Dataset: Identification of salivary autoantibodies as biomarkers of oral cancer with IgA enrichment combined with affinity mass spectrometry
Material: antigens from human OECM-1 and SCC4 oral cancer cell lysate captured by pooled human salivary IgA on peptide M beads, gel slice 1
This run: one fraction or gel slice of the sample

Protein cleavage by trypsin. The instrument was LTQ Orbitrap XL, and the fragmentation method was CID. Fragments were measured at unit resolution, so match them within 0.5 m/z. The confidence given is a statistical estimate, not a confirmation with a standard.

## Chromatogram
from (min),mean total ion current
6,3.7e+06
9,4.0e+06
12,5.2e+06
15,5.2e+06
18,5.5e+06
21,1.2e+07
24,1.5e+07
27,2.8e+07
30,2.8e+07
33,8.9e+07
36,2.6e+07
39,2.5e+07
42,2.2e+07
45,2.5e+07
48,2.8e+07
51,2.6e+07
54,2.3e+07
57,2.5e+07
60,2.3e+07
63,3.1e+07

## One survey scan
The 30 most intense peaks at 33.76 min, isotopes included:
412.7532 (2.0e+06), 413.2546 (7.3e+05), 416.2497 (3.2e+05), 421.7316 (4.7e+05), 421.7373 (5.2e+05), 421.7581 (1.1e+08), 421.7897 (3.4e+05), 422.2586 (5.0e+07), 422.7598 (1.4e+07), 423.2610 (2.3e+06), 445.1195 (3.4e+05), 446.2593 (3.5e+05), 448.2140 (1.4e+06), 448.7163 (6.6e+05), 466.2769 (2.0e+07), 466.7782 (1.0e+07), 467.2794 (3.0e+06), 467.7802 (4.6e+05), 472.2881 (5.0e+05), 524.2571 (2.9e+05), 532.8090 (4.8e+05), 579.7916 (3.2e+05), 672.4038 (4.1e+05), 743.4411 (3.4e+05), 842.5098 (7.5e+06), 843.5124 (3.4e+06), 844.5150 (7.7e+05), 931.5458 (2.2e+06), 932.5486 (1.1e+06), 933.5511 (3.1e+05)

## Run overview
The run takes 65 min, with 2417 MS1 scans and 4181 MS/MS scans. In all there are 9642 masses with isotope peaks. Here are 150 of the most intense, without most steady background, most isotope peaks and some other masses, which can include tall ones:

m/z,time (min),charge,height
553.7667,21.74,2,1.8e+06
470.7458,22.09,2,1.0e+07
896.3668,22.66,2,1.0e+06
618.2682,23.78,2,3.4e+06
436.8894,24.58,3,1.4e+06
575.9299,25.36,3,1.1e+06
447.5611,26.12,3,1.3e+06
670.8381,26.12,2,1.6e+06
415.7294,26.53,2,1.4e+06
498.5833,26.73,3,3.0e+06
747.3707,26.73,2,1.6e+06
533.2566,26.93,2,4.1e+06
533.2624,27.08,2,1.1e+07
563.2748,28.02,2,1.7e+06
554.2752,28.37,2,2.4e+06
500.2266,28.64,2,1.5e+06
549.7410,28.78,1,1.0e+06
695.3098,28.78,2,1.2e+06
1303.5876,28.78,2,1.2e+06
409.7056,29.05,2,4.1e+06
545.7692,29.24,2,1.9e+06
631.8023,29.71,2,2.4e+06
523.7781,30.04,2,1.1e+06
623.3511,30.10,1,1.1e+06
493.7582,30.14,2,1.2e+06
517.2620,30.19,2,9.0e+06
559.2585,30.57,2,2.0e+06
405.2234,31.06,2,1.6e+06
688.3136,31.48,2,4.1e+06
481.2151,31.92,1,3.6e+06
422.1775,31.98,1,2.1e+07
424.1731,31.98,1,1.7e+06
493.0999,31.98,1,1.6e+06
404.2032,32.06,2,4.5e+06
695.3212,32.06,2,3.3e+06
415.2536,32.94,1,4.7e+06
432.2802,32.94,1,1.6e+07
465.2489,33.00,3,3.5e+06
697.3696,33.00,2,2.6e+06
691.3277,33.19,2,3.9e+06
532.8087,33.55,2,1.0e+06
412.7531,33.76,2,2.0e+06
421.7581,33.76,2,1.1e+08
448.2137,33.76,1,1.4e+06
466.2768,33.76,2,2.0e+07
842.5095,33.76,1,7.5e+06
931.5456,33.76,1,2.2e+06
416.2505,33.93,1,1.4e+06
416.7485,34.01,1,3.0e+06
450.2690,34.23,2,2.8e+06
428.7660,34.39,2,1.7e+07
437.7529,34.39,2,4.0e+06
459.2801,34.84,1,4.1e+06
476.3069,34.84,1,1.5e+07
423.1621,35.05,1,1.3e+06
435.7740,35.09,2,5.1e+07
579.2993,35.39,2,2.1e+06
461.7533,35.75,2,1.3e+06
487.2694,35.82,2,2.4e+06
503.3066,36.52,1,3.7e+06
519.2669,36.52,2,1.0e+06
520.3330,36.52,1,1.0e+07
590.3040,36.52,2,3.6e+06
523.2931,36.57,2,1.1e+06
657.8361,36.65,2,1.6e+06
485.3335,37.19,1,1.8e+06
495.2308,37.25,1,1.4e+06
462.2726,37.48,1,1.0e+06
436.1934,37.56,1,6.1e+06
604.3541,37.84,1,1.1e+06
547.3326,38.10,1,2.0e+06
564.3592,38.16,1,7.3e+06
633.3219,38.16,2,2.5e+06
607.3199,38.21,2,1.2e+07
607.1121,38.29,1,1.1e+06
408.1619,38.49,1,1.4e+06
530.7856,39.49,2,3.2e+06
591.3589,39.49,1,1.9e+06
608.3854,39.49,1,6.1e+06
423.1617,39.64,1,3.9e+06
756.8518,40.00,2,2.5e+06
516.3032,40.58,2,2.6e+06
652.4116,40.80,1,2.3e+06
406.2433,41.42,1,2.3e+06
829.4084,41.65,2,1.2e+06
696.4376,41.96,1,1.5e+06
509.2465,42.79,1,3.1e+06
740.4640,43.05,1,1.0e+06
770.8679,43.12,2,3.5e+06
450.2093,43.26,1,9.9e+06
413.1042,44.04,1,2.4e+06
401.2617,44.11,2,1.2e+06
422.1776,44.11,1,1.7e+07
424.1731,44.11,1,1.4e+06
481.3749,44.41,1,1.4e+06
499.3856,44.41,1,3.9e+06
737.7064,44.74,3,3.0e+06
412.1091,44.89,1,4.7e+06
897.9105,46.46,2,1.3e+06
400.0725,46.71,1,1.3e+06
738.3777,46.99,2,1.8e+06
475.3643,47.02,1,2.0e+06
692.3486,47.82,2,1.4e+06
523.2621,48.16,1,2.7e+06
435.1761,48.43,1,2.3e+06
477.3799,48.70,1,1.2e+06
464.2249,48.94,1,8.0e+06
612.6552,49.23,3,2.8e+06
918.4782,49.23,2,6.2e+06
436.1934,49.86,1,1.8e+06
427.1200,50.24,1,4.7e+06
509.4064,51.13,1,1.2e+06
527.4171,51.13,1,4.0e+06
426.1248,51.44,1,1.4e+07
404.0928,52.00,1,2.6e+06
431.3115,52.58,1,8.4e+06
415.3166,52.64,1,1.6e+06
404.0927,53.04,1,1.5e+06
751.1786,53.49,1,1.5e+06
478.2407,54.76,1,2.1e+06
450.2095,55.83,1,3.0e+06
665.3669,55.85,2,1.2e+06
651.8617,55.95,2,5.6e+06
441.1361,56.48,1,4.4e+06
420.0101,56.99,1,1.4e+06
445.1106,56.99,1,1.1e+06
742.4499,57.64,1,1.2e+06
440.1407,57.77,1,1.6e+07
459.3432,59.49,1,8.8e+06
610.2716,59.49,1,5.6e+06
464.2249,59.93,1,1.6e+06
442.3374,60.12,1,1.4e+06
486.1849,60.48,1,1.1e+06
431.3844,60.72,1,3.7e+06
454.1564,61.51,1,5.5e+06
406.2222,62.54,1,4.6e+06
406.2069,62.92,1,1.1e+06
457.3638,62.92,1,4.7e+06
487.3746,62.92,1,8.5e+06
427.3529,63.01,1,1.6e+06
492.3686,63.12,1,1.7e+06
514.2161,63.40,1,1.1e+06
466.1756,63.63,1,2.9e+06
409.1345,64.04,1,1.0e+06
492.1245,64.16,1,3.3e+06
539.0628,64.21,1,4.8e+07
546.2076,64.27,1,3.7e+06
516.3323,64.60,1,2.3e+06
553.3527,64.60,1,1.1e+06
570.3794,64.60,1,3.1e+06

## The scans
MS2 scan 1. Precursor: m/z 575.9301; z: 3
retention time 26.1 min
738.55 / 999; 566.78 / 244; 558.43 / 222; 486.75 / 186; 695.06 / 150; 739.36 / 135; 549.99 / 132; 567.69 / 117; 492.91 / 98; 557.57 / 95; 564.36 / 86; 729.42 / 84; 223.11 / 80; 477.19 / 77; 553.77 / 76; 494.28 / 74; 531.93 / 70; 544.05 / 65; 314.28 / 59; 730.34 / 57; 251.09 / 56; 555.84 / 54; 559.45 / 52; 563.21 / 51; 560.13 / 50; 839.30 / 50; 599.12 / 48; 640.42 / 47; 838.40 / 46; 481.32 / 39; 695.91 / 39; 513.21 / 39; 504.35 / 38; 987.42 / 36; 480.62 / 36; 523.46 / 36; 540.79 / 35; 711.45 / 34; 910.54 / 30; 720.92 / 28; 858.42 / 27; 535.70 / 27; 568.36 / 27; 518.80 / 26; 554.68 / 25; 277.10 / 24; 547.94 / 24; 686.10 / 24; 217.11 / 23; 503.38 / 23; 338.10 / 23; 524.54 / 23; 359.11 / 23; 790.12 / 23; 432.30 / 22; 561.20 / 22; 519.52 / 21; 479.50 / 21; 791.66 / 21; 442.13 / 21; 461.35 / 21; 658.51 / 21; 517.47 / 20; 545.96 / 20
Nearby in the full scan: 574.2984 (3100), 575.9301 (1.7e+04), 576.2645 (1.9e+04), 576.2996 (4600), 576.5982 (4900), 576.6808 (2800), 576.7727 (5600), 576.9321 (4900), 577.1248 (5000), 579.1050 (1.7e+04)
Peptide call: SYSC[+71.0371]QVTHEGSTVEK, probability 70%; else something else, probability 30%
Matched peaks: 738.55 is y13++, 486.75 is y13-H2O+++, 695.06 is y12++, 492.91 is y13+++, 729.42 is y13-H2O++, 223.11 is a2+, 553.77 is b9++, 251.09 is b2+, 563.21 is y5+, 987.42 is y9+, 338.10 is b3+

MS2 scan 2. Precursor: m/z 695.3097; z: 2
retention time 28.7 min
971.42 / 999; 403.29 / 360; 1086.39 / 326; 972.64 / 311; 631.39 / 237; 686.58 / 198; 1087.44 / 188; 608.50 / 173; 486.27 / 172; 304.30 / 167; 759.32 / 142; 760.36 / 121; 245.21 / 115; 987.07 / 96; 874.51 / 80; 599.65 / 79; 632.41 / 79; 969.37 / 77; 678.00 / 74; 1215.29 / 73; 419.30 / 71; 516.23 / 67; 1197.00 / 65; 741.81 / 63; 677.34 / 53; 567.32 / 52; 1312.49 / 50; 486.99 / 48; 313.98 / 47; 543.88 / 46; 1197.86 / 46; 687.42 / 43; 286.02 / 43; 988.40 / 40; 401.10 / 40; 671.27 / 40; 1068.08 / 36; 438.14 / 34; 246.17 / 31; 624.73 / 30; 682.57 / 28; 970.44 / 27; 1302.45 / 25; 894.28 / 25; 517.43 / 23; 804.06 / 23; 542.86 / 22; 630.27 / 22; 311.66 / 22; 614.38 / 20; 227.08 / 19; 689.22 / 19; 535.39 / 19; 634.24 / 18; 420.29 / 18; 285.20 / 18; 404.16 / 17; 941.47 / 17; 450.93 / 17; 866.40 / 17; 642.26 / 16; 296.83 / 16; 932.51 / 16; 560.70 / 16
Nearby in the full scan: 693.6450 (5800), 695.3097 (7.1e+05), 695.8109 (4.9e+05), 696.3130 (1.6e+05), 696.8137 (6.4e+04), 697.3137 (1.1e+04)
Peptide call: SSEDPNEDIVER, probability 99%
Matched peaks: 971.42 is y8+, 403.29 is y3+, 1086.39 is y9+ or b10+, 631.39 is y5+, 686.58 is precursor-H2O++, 608.50 is y10++, 486.27 is y8++, 304.30 is y2+ or b3+, 759.32 is b7+, 632.41 is y5+ isotope, 969.37 is b9-H2O+, 419.30 is b4+, 401.10 is b4-H2O+, 630.27 is b6+, 614.38 is y5-NH3+, 420.29 is b4+ isotope, 404.16 is y3+ isotope

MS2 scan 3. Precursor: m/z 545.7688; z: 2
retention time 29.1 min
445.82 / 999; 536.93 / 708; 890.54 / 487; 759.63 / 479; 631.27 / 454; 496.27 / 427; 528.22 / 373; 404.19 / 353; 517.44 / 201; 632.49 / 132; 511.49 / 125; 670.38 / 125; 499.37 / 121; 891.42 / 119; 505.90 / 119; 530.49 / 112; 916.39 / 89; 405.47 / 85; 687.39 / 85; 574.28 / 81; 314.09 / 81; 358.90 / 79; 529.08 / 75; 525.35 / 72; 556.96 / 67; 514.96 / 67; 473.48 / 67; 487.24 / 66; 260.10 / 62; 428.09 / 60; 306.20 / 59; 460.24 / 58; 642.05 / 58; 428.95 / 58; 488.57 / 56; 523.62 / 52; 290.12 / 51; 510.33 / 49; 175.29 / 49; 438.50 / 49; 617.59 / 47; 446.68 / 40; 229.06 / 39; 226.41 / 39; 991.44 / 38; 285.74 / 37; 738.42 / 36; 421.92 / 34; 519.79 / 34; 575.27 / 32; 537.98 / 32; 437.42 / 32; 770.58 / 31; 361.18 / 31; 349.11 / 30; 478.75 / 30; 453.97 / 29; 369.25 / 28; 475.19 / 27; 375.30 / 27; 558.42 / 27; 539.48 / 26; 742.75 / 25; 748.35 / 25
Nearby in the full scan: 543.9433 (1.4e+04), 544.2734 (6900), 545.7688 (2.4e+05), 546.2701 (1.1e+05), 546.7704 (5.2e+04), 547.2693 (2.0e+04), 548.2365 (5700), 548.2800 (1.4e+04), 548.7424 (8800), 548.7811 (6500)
Peptide call: VTMQNLNDR, probability 99%
Matched peaks: 445.82 is y7++, 536.93 is precursor-H2O++, 890.54 is y7+, 759.63 is y6+, 631.27 is y5+, 496.27 is y8++, 404.19 is y3+, 517.44 is y4+, 670.38 is b6-NH3+, 499.37 is y4-H2O+, 891.42 is y7+ isotope, 916.39 is b8+, 687.39 is b6+, 574.28 is b5+, 314.09 is b3-H2O+, 460.24 is b4+, 290.12 is y2+, 175.29 is y1+, 991.44 is y8+, 575.27 is b5+ isotope

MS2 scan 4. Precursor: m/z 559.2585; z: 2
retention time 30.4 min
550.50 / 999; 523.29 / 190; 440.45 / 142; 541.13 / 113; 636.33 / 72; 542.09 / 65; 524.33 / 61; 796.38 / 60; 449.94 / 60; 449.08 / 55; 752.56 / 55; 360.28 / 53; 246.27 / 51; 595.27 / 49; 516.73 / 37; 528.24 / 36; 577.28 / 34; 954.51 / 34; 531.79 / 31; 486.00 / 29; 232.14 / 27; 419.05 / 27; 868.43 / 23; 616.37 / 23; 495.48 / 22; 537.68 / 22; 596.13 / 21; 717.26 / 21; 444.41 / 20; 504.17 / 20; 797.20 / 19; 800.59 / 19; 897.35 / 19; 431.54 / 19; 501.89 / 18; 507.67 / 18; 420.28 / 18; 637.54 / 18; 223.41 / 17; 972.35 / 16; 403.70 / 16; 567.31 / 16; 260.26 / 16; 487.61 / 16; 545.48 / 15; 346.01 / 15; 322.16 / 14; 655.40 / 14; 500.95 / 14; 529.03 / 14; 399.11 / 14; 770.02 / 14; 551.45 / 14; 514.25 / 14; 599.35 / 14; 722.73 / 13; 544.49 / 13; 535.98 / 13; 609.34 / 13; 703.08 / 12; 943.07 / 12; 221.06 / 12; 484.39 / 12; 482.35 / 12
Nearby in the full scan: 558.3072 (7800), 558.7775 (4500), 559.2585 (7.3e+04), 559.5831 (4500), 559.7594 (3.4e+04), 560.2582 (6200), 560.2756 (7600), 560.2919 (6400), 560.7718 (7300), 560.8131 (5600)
Peptide call: YGTC[+57.0215]IYQGR, probability 99%
Matched peaks: 550.50 is precursor-H2O++, 523.29 is y4+, 440.45 is y7-H2O++, 636.33 is y5+, 524.33 is y4+ isotope, 796.38 is y6+, 360.28 is y3+, 595.27 is b5+, 577.28 is b5-H2O+, 954.51 is y8+, 232.14 is y2+, 868.43 is b7-H2O+, 596.13 is b5+ isotope, 797.20 is y6+ isotope

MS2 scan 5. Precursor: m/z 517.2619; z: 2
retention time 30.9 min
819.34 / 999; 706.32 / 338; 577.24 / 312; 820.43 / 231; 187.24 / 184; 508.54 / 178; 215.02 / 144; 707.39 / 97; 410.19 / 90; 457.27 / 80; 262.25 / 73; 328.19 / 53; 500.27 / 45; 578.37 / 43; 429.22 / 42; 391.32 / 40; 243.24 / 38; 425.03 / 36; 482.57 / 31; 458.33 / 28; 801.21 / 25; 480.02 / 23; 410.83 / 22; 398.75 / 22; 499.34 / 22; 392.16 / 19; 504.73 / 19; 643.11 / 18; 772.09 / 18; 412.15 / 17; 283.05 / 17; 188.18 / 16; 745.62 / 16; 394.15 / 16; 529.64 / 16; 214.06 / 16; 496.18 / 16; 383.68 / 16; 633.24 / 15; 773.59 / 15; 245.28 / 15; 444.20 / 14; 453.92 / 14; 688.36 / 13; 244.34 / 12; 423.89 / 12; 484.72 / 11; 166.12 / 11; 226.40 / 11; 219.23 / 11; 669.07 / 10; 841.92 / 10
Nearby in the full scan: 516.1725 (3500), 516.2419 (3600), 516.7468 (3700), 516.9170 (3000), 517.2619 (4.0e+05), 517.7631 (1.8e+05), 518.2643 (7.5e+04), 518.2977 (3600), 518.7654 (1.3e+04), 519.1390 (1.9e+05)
Peptide call: TLLEGEESR, probability 99%
Matched peaks: 819.34 is y7+, 706.32 is y6+, 577.24 is y5+, 820.43 is y7+ isotope, 187.24 is a2+, 508.54 is precursor-H2O++, 215.02 is b2+, 707.39 is y6+ isotope, 410.19 is y7++, 457.27 is b4+, 262.25 is y2+, 328.19 is b3+, 578.37 is y5+ isotope, 429.22 is a4+, 391.32 is y3+, 458.33 is b4+ isotope

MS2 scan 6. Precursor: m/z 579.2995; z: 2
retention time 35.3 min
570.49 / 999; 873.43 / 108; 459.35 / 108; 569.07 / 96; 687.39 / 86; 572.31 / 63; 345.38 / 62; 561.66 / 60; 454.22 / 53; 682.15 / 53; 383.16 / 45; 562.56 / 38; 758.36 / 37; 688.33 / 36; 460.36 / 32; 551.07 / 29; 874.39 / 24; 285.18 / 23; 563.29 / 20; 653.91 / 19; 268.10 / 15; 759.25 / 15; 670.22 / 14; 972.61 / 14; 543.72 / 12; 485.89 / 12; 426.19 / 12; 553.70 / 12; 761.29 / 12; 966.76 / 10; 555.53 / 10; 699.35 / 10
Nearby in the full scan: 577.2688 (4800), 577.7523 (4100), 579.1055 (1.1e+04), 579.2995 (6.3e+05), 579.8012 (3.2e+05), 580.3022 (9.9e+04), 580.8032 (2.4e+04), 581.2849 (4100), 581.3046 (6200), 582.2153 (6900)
Peptide call: QGVDADINGLR, probability 99%
Matched peaks: 570.49 is precursor-H2O++, 873.43 is y8+, 459.35 is y4+, 569.07 is b6-NH3+, 687.39 is y6+, 572.31 is y5+, 345.38 is y3+, 454.22 is b5-NH3+, 682.15 is b7-NH3+, 383.16 is b4-NH3+, 758.36 is y7+, 688.33 is y6+ isotope, 460.36 is y4+ isotope, 874.39 is y8+ isotope, 285.18 is b3+, 759.25 is y7+ isotope, 699.35 is b7+

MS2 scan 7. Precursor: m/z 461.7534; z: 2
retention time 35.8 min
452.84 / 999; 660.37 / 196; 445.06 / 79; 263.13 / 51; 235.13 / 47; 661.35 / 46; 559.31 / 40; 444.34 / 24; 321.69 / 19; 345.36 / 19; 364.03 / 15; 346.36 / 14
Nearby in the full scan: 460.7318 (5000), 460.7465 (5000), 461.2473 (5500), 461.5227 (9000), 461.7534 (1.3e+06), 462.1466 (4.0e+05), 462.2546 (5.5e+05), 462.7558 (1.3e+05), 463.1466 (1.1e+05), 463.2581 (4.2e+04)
Peptide call: VYTVDLGR, probability 90%
Matched peaks: 452.84 is precursor-H2O++, 660.37 is y6+, 263.13 is b2+, 235.13 is a2+, 661.35 is y6+ isotope, 559.31 is y5+

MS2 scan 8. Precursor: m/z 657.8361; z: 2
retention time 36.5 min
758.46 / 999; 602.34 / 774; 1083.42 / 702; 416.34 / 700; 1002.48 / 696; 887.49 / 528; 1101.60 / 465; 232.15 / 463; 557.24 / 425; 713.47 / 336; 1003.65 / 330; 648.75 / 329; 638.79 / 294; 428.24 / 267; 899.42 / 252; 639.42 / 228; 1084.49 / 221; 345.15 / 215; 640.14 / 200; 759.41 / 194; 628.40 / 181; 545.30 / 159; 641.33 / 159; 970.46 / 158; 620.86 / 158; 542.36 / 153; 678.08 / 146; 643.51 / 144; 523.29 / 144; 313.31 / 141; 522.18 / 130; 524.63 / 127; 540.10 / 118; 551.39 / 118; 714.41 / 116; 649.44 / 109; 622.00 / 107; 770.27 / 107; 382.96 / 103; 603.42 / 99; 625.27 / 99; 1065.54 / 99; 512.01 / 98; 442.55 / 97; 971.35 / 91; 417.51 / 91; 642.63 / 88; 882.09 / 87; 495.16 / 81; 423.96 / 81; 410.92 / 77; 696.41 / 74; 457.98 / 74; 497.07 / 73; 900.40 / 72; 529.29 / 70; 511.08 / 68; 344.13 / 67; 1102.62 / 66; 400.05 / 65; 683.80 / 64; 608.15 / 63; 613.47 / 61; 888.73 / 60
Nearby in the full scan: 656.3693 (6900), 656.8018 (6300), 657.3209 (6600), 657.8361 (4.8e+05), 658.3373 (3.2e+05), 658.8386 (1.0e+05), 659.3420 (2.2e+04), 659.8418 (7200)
Peptide call: VNVDEVGGEALGR, probability 99%
Matched peaks: 758.46 is y8+, 602.34 is y6+, 1083.42 is b11+, 416.34 is y4+, 1002.48 is y10+, 887.49 is y9+, 1101.60 is y11+, 232.15 is y2+, 557.24 is b5+, 713.47 is b7+, 1003.65 is y10+ isotope, 648.75 is precursor-H2O++, 428.24 is b4+, 899.42 is b9+, 345.15 is y3+, 759.41 is y8+ isotope, 545.30 is y5+, 970.46 is b10+, 313.31 is b3+, 551.39 is y11++, 714.41 is b7+ isotope, 770.27 is b8+, 603.42 is y6+ isotope, 1065.54 is b11-H2O+, 971.35 is b10+ isotope, 417.51 is y4+ isotope, 696.41 is b7-NH3+, 900.40 is b9+ isotope, 529.29 is a5+, 1102.62 is y11+ isotope

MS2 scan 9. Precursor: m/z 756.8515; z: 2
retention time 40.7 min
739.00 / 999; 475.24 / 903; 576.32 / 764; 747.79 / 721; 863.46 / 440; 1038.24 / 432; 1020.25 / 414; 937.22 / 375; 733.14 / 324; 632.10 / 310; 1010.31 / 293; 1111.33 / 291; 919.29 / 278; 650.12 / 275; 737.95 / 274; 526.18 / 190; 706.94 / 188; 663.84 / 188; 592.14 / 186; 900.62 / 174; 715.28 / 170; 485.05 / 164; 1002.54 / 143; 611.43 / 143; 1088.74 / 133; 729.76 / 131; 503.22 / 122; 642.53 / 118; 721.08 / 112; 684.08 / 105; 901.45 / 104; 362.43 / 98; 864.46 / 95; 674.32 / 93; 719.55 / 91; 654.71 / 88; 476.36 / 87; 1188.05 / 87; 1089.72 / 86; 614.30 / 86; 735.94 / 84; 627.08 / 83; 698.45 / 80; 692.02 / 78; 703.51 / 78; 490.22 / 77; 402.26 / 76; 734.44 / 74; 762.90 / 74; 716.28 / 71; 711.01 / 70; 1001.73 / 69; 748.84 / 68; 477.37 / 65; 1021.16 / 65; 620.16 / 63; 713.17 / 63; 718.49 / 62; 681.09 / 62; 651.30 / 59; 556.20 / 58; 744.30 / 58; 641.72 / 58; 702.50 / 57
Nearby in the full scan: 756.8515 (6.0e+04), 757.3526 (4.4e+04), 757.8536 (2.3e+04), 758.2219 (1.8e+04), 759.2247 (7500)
Peptide call: DASGATFTWTPSSGK, probability 99%
Matched peaks: 475.24 is y5+, 576.32 is y6+, 747.79 is precursor-H2O++, 863.46 is y8+, 1038.24 is b10+, 1020.25 is b10-H2O+, 937.22 is b9+, 733.14 is b8-H2O+, 632.10 is b7-H2O+, 1010.31 is y9+, 1111.33 is y10+, 919.29 is b9-H2O+, 650.12 is b7+, 663.84 is y13++, 485.05 is b6-H2O+, 503.22 is b6+, 864.46 is y8+ isotope, 476.36 is y5+ isotope, 1021.16 is b10-H2O+ isotope, 620.16 is y12++, 651.30 is b7+ isotope, 556.20 is y10++, 744.30 is y7-H2O+

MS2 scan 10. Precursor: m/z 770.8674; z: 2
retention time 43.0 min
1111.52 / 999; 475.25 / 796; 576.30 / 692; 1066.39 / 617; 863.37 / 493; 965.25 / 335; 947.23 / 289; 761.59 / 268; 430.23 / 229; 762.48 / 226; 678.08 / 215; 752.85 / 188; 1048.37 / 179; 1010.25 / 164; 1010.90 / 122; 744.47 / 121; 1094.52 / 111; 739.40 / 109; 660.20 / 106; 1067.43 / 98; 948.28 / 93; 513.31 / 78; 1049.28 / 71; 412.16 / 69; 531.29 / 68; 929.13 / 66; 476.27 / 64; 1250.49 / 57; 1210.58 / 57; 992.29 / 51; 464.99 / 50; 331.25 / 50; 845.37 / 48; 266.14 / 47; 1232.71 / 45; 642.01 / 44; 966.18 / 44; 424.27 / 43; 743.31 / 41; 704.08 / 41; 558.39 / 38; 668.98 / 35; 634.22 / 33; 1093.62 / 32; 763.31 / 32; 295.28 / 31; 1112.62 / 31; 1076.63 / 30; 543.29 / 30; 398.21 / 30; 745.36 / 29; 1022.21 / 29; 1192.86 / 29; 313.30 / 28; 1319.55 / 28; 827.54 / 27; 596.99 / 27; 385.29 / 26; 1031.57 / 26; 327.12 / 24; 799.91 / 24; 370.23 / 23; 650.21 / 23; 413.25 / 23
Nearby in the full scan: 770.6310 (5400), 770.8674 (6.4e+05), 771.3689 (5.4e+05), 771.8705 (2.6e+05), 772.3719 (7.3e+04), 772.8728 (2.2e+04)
Peptide call: DASGVTFTWTPSSGK, probability 99%
Matched peaks: 1111.52 is y10+, 475.25 is y5+, 576.30 is y6+, 1066.39 is b10+, 863.37 is y8+, 965.25 is b9+, 947.23 is b9-H2O+, 430.23 is b5+, 678.08 is y13++ or b7+, 1048.37 is b10-H2O+, 1010.25 is y9+, 744.47 is y7-H2O+, 1094.52 is y10-NH3+, 660.20 is b7-H2O+, 1067.43 is b10+ isotope, 948.28 is b9-H2O+ isotope, 513.31 is b6-H2O+, 1049.28 is b10-H2O+ isotope, 412.16 is b5-H2O+, 531.29 is b6+, 476.27 is y5+ isotope, 1250.49 is b12+, 1210.58 is y11+, 331.25 is b4+, 845.37 is y8-H2O+, 966.18 is b9+ isotope, 558.39 is y6-H2O+, 1093.62 is y10-H2O+, 1112.62 is y10+ isotope, 313.30 is b4-H2O+, 1319.55 is b13-H2O+, 413.25 is b5-H2O+ isotope

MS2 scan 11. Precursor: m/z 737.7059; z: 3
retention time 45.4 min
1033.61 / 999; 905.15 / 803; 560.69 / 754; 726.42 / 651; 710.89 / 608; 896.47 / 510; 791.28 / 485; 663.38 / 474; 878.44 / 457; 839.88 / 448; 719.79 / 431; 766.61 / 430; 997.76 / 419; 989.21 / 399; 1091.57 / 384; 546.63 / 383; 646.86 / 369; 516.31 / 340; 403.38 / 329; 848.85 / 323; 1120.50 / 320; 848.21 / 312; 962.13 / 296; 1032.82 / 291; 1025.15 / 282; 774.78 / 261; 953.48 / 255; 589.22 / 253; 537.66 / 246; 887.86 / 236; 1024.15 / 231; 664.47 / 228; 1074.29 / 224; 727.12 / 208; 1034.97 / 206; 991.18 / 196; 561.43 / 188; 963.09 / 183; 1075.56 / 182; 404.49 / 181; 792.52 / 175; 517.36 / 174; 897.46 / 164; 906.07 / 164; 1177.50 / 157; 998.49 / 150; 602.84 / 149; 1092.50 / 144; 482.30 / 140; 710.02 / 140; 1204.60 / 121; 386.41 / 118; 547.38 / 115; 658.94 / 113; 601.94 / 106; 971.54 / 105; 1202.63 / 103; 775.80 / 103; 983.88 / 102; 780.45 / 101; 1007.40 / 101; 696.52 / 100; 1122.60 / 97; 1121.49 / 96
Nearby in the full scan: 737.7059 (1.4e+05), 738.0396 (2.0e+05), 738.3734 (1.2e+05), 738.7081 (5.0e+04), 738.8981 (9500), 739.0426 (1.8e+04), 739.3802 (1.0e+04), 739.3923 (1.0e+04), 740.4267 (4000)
Peptide call: LGEHNIDVLEGNEQFINAAK, probability 99%
Matched peaks: 905.15 is b16++, 560.69 is b10++, 710.89 is b13++, 663.38 is y6+, 878.44 is b8+, 997.76 is b18++, 1091.57 is y10+, 546.63 is y10++, 516.31 is y5+, 403.38 is y4+, 848.85 is b15++, 1120.50 is b10+, 962.13 is b17++, 774.78 is b14++ or y14++, 589.22 is b11++, 887.86 is y16++, 1024.15 is b19-H2O++, 664.47 is y6+ isotope, 1177.50 is b11+, 1092.50 is y10+ isotope, 1202.63 is y11-H2O+, 1121.49 is b10+ isotope

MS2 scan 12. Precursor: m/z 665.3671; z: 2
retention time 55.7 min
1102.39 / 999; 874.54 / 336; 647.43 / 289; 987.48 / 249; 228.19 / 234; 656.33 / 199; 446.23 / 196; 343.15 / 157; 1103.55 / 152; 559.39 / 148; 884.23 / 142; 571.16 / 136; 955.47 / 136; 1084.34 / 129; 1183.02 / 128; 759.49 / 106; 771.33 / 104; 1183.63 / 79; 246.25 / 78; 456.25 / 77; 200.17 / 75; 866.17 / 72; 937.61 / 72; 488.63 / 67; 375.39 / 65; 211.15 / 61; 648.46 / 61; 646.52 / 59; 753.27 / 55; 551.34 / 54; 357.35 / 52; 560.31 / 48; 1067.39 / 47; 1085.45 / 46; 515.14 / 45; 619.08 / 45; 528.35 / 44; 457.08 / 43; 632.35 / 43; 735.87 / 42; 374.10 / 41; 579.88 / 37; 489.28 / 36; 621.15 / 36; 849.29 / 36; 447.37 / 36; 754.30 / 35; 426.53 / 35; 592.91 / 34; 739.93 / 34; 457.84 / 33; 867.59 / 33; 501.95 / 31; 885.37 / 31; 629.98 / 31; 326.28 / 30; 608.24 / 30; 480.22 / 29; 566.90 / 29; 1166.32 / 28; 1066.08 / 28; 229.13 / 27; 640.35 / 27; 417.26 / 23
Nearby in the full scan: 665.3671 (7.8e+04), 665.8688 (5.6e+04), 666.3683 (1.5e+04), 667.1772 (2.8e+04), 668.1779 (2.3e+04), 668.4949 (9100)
Peptide call: NLDLDSIIAEVK, probability 99%
Matched peaks: 1102.39 is y10+, 874.54 is y8+, 987.48 is y9+, 228.19 is b2+, 656.33 is precursor-H2O++, 446.23 is y4+, 343.15 is b3+, 1103.55 is y10+ isotope, 559.39 is y5+, 884.23 is b8+, 571.16 is b5+, 955.47 is b9+, 1084.34 is b10+, 759.49 is y7+, 771.33 is b7+, 1183.63 is b11+, 246.25 is y2+, 456.25 is b4+, 200.17 is a2+, 937.61 is b9-H2O+, 375.39 is y3+, 211.15 is b2-NH3+, 753.27 is b7-H2O+, 560.31 is y5+ isotope, 1085.45 is b10+ isotope, 447.37 is y4+ isotope, 885.37 is b8+ isotope, 326.28 is b3-NH3+, 640.35 is b6-H2O+

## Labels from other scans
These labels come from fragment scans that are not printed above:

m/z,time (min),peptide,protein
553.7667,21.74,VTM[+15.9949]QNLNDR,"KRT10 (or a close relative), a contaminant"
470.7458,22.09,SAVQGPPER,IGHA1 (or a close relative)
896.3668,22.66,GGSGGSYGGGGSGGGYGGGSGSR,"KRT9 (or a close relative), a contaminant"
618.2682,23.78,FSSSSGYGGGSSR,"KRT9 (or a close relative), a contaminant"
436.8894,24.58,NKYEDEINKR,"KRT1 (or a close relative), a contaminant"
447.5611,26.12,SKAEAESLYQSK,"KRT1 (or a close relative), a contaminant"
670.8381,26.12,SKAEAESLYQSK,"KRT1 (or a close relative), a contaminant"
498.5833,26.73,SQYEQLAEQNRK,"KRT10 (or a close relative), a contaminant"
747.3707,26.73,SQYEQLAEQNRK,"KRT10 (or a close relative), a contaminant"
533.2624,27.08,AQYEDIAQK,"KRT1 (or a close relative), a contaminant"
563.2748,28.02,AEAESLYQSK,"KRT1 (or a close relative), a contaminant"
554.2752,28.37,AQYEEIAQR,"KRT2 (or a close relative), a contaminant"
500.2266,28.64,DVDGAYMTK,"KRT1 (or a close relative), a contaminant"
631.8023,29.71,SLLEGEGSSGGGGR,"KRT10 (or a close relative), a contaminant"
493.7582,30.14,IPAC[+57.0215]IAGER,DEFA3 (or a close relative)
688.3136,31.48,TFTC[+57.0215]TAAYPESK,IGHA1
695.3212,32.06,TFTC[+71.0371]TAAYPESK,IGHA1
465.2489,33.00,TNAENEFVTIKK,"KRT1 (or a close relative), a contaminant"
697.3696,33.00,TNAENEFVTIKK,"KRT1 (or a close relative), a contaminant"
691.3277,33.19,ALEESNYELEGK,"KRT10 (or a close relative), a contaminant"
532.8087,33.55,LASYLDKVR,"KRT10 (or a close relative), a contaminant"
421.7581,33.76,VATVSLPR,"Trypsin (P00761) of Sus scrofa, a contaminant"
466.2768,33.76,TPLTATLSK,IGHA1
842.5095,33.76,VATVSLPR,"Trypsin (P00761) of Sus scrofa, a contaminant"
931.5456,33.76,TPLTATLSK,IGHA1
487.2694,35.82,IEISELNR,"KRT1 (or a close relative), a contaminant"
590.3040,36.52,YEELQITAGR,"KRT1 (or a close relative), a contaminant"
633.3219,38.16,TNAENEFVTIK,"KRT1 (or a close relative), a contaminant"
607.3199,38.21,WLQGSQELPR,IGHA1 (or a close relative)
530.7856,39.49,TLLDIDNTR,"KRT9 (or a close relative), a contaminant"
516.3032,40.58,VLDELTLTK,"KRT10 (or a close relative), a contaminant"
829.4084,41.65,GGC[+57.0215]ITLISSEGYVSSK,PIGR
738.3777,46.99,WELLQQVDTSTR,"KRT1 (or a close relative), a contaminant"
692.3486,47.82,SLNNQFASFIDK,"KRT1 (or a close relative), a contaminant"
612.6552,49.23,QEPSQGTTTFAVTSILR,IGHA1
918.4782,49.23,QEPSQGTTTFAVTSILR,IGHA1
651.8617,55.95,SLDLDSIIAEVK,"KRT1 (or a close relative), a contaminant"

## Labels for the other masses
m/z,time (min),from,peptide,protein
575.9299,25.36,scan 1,SYSC[+71.0371]QVTHEGSTVEK (uncertain),"Immunoglobulin lambda-1 light chain (P0DOX8) (or a close relative), if the peptide is right"
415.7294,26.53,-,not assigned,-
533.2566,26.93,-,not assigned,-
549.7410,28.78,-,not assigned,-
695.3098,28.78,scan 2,SSEDPNEDIVER,JCHAIN
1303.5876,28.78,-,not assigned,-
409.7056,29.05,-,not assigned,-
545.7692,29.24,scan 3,VTMQNLNDR,"KRT10 (or a close relative), a contaminant"
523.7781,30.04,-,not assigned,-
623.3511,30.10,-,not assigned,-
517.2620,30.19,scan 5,TLLEGEESR,"KRT1 (or a close relative), a contaminant"
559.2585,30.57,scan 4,YGTC[+57.0215]IYQGR,DEFA3 (or a close relative)
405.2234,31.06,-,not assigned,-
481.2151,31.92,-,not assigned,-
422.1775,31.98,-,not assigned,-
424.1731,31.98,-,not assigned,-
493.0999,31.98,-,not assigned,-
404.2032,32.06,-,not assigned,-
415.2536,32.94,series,"likely an ethoxylated polymer, in a series 44.026 Da apart in neutral mass",-
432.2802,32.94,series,"likely an ethoxylated polymer, in a series 44.026 Da apart in neutral mass",-
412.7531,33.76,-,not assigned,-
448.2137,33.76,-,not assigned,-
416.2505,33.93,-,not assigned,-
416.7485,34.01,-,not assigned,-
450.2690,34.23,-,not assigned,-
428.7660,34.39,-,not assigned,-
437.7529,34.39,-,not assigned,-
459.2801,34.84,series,"likely an ethoxylated polymer, in a series 44.026 Da apart in neutral mass",-
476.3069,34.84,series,"likely an ethoxylated polymer, in a series 44.026 Da apart in neutral mass",-
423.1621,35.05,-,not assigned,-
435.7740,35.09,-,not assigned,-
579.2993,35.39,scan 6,QGVDADINGLR,"KRT9 (or a close relative), a contaminant"
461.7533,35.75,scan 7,VYTVDLGR,PIGR
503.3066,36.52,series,"likely an ethoxylated polymer, in a series 44.026 Da apart in neutral mass",-
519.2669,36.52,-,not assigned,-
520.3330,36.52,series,"likely an ethoxylated polymer, in a series 44.026 Da apart in neutral mass",-
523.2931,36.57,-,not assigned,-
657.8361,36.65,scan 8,VNVDEVGGEALGR,HBB (or a close relative)
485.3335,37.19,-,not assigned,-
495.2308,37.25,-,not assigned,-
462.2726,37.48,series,"likely an ethoxylated polymer, in a series 44.026 Da apart in neutral mass",-
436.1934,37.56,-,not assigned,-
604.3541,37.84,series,"likely an ethoxylated polymer, in a series 44.026 Da apart in neutral mass",-
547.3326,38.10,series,"likely an ethoxylated polymer, in a series 44.026 Da apart in neutral mass",-
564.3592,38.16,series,"likely an ethoxylated polymer, in a series 44.026 Da apart in neutral mass",-
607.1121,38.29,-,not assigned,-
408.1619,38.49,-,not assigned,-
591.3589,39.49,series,"likely an ethoxylated polymer, in a series 44.026 Da apart in neutral mass",-
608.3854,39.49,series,"likely an ethoxylated polymer, in a series 44.026 Da apart in neutral mass",-
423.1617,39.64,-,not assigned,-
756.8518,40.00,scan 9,DASGATFTWTPSSGK,Immunoglobulin alpha-2 heavy chain (P0DOX2) (or a close relative)
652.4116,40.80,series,"likely an ethoxylated polymer, in a series 44.026 Da apart in neutral mass",-
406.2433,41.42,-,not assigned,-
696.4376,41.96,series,"likely an ethoxylated polymer, in a series 44.026 Da apart in neutral mass",-
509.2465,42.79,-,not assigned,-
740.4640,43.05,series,"likely an ethoxylated polymer, in a series 44.026 Da apart in neutral mass",-
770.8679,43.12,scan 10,DASGVTFTWTPSSGK,IGHA1
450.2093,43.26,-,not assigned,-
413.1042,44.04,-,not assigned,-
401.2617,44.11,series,"likely an ethoxylated polymer, in a series 44.026 Da apart in neutral mass",-
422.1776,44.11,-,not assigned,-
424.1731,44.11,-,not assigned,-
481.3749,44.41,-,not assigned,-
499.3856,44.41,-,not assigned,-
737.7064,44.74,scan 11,LGEHNIDVLEGNEQFINAAK,"Trypsin (P00761) of Sus scrofa, a contaminant"
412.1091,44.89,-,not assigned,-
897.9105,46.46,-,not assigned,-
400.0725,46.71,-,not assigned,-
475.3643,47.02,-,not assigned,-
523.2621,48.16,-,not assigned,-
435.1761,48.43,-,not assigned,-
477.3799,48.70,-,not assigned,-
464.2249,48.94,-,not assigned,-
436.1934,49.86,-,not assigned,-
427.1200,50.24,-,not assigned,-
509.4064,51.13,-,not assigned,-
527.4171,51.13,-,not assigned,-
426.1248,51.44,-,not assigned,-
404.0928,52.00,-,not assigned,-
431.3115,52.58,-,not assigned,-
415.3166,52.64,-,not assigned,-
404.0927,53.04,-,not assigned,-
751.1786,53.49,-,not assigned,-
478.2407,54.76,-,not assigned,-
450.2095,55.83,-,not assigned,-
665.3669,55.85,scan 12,NLDLDSIIAEVK,"KRT2 (or a close relative), a contaminant"
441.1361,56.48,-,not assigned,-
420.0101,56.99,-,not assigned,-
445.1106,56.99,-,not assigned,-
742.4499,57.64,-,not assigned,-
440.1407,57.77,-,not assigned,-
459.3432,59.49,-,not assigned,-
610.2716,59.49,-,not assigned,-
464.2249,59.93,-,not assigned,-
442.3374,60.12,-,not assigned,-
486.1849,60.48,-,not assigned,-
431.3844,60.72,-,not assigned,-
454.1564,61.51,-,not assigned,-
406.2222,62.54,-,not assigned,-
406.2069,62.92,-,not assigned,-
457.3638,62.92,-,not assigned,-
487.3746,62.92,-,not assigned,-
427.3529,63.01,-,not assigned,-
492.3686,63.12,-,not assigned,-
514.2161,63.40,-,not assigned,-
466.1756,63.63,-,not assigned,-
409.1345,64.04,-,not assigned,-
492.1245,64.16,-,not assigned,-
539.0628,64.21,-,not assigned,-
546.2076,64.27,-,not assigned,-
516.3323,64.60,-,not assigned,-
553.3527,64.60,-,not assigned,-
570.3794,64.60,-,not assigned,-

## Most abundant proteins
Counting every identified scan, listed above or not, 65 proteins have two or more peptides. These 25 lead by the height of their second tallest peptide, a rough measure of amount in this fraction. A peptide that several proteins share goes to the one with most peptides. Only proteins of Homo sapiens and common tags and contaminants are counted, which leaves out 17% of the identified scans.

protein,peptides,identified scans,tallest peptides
"Trypsin (P00761, Sus scrofa), a common contaminant",8,90,1.1e+08 3.7e+07 3.0e+06
"Immunoglobulin heavy constant alpha 1 (IGHA1, P01876)",16,128,2.0e+07 1.2e+07 1.0e+07
"Keratin, type II cytoskeletal 1 (KRT1, P04264), a common contaminant",54,203,1.1e+07 9.0e+06 5.6e+06
"Keratin, type I cytoskeletal 9 (KRT9, P35527), a common contaminant",27,96,3.8e+06 3.4e+06 3.2e+06
"Keratin, type I cytoskeletal 10 (KRT10, P13645), a common contaminant",32,102,3.9e+06 2.6e+06 2.4e+06
"Keratin, type II cytoskeletal 2 epidermal (KRT2, P35908), a common contaminant",35,81,2.4e+06 1.5e+06 1.2e+06
"Polymeric immunoglobulin receptor (PIGR, P01833)",27,77,1.3e+06 1.2e+06 1.0e+06
"Neutrophil defensin 3 (DEFA3, P59666) (or a close relative)",3,13,2.0e+06 1.2e+06 1.1e+05
"Actin, cytoplasmic 2 (ACTG1, P63261) (or a close relative)",14,39,1.5e+06 1.1e+06 8.9e+05
Immunoglobulin alpha-2 heavy chain (P0DOX2),7,18,2.5e+06 7.0e+05 4.5e+05
"Hemoglobin subunit alpha (HBA1, P69905)",4,11,1.0e+06 7.0e+05 1.5e+05
"Hemoglobin subunit beta (HBB, P68871)",9,26,1.6e+06 5.7e+05 5.5e+05
"Albumin (ALB, P02768)",22,48,5.8e+05 5.1e+05 4.7e+05
"Keratin, type I cytoskeletal 14 (KRT14, P02533), a common contaminant",15,27,4.9e+05 4.1e+05 3.3e+05
Immunoglobulin lambda-1 light chain (P0DOX8) (or a close relative),5,16,1.1e+06 3.8e+05 1.2e+05
Immunoglobulin gamma-1 heavy chain (P0DOX5) (or a close relative),3,6,3.7e+05 3.5e+05 2.2e+04
"Keratin, type II cytoskeletal 5 (KRT5, P13647), a common contaminant",15,24,5.6e+05 3.4e+05 2.4e+05
"Alpha-S1-casein (CSN1S1, P02662, Bos taurus), a common contaminant",4,10,3.2e+05 2.1e+05 7.3e+04
"Carbonic anhydrase 6 (CA6, P23280)",3,8,4.1e+05 1.9e+05 1.7e+04
Immunoglobulin kappa light chain (P0DOX7) (or a close relative),7,25,3.4e+05 1.6e+05 1.2e+05
"Alpha-S2-casein (CSN1S2, P02663, Bos taurus), a common contaminant",5,7,6.0e+05 1.5e+05 5.0e+04
"L-lactate dehydrogenase A chain (LDHA, P00338)",6,9,1.4e+05 1.3e+05 7.4e+04
"Immunoglobulin J chain (JCHAIN, P01591)",4,12,1.2e+06 1.1e+05 9.2e+04
"Keratin, type II cytoskeletal 6A (KRT6A, P02538), a common contaminant",10,16,1.0e+05 1.0e+05 8.1e+04
"Immunoglobulin lambda constant 2 (IGLC2, P0DOY2) (or a close relative)",2,10,1.3e+05 1.0e+05